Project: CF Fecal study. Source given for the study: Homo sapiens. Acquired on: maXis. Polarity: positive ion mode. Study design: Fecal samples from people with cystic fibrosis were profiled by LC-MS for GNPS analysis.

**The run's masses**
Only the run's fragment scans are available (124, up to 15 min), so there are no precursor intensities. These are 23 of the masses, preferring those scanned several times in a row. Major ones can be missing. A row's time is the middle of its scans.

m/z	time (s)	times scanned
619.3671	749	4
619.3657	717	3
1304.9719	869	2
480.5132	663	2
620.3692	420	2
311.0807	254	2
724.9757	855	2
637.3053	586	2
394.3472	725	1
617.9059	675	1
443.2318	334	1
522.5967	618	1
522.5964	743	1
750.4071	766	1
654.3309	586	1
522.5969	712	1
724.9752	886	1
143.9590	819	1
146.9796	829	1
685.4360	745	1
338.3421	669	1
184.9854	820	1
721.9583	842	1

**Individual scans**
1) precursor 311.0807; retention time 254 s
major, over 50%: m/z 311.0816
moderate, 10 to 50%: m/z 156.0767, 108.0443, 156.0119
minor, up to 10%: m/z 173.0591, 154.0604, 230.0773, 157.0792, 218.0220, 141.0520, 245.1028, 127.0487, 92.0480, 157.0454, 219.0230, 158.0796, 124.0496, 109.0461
[M+H]+ of C12H14N4O4S, probably Sulfadimethoxine, COc1cc(NS(=O)(=O)c2ccc(N)cc2)nc(OC)n1. (p = 0.77). Likely class: Benzene and substituted derivatives.
Candidates for C12H14N4O4S [M+H]+, with the chance of each: Sulfadimethoxine, COc1cc(NS(=O)(=O)c2ccc(N)cc2)nc(OC)n1, p=0.77; sulphamoprine, COc1cc(OC)nc(NS(=O)(=O)c2ccc(N)cc2)n1, p=0.09; Sulfadoxine, COc1ncnc(NS(=O)(=O)c2ccc(N)cc2)c1OC, p=0.05; something else, p=0.09
Peaks: 108.0443 C6H6NO+; 124.0496 C5H6N3O+; 154.0604 C6H8N3O2+ from *Nc1cc(OC)nc(OC)n1; 156.0119 C6H6NO2S+ from *S(=O)(=O)c1ccc(N)cc1; 156.0767 C6H10N3O2+ from *Nc1cc(OC)nc(OC)n1; 218.0220 C6H8N3O4S+ from *S(=O)(=O)Nc1cc(OC)nc(OC)n1; 245.1028 C12H13N4O2+ (H2O2S lost); 311.0816 precursor

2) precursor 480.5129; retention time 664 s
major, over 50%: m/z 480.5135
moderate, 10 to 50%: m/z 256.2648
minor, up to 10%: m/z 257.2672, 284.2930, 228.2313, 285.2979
Likely formula C32H65NO ([M+H]+, ion C32H66NO+). (p = 0.82).
Peaks: 228.2313 C14H30NO+; 256.2648 C16H34NO+; 284.2930 C18H38NO+; 480.5135 precursor

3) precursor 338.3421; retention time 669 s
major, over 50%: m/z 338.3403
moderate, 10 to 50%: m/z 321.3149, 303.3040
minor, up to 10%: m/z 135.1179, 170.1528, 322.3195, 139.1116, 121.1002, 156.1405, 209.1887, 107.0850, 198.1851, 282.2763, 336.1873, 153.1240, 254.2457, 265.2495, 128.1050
Tentatively the lipid FA 22:1 amide (C22H43NO, [M+H]+). (p = 0.58).
Peaks: 107.0850 C8H11+; 121.1002 C9H13+; 139.1116 C9H15O+; 170.1528 C10H20NO+; 198.1851 C12H24NO+; 209.1887 C14H25O+; 303.3040 C22H39+ (H2O + NH3 lost); 321.3149 C22H41O+ (NH3 lost); 338.3403 precursor

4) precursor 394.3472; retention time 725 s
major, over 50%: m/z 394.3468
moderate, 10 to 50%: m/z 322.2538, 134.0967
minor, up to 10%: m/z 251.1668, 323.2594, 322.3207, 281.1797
[M+H]+ of C28H43N; best candidate, uncertain: DODPA, CC(C)(C)CC(C)(C)c1ccc(Nc2ccc(C(C)(C)CC(C)(C)C)cc2)cc1. (p = 0.67). Likely class: Benzene and substituted derivatives.
Candidates for C28H43N [M+H]+, with the chance of each: DODPA, CC(C)(C)CC(C)(C)c1ccc(Nc2ccc(C(C)(C)CC(C)(C)C)cc2)cc1, p=0.67; CCCCCC(C)(C)c1ccc(Nc2ccc(C(C)(C)CCCCC)cc2)cc1, p=0.12; CCC(C)(C)C(C)(C)c1ccc(Nc2ccc(C(C)(C)C(C)(C)CC)cc2)cc1, p=0.04; something else, p=0.17
Peaks: 134.0967 C9H12N+; 322.2538 C23H32N+ (C5H12 lost); 394.3468 precursor

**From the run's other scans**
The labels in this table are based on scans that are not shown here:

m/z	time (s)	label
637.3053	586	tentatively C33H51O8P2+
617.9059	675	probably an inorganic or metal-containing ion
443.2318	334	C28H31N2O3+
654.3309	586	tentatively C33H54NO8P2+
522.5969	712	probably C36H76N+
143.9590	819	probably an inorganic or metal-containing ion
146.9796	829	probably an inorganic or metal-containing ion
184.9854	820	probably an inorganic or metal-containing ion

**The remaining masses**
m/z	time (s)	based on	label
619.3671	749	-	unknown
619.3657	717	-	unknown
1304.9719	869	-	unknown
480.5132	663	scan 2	probably C32H65NO [M+H]+
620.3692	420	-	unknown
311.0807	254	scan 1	likely Sulfadimethoxine, C12H14N4O4S [M+H]+, often an added standard
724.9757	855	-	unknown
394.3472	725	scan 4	tentatively DODPA, C28H43N [M+H]+, usually a lab contaminant
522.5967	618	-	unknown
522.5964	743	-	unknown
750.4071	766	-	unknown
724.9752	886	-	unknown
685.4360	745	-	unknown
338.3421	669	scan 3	tentatively FA 22:1 amide, C22H43NO [M+H]+, usually a lab contaminant
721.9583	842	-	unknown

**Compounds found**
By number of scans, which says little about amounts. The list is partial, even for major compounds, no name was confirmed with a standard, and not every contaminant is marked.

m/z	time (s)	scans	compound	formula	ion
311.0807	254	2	likely Sulfadimethoxine, often an added standard	C12H14N4O4S	[M+H]+
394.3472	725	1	tentatively DODPA, usually a lab contaminant	C28H43N	[M+H]+
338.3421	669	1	tentatively FA 22:1 amide, usually a lab contaminant	C22H43NO	[M+H]+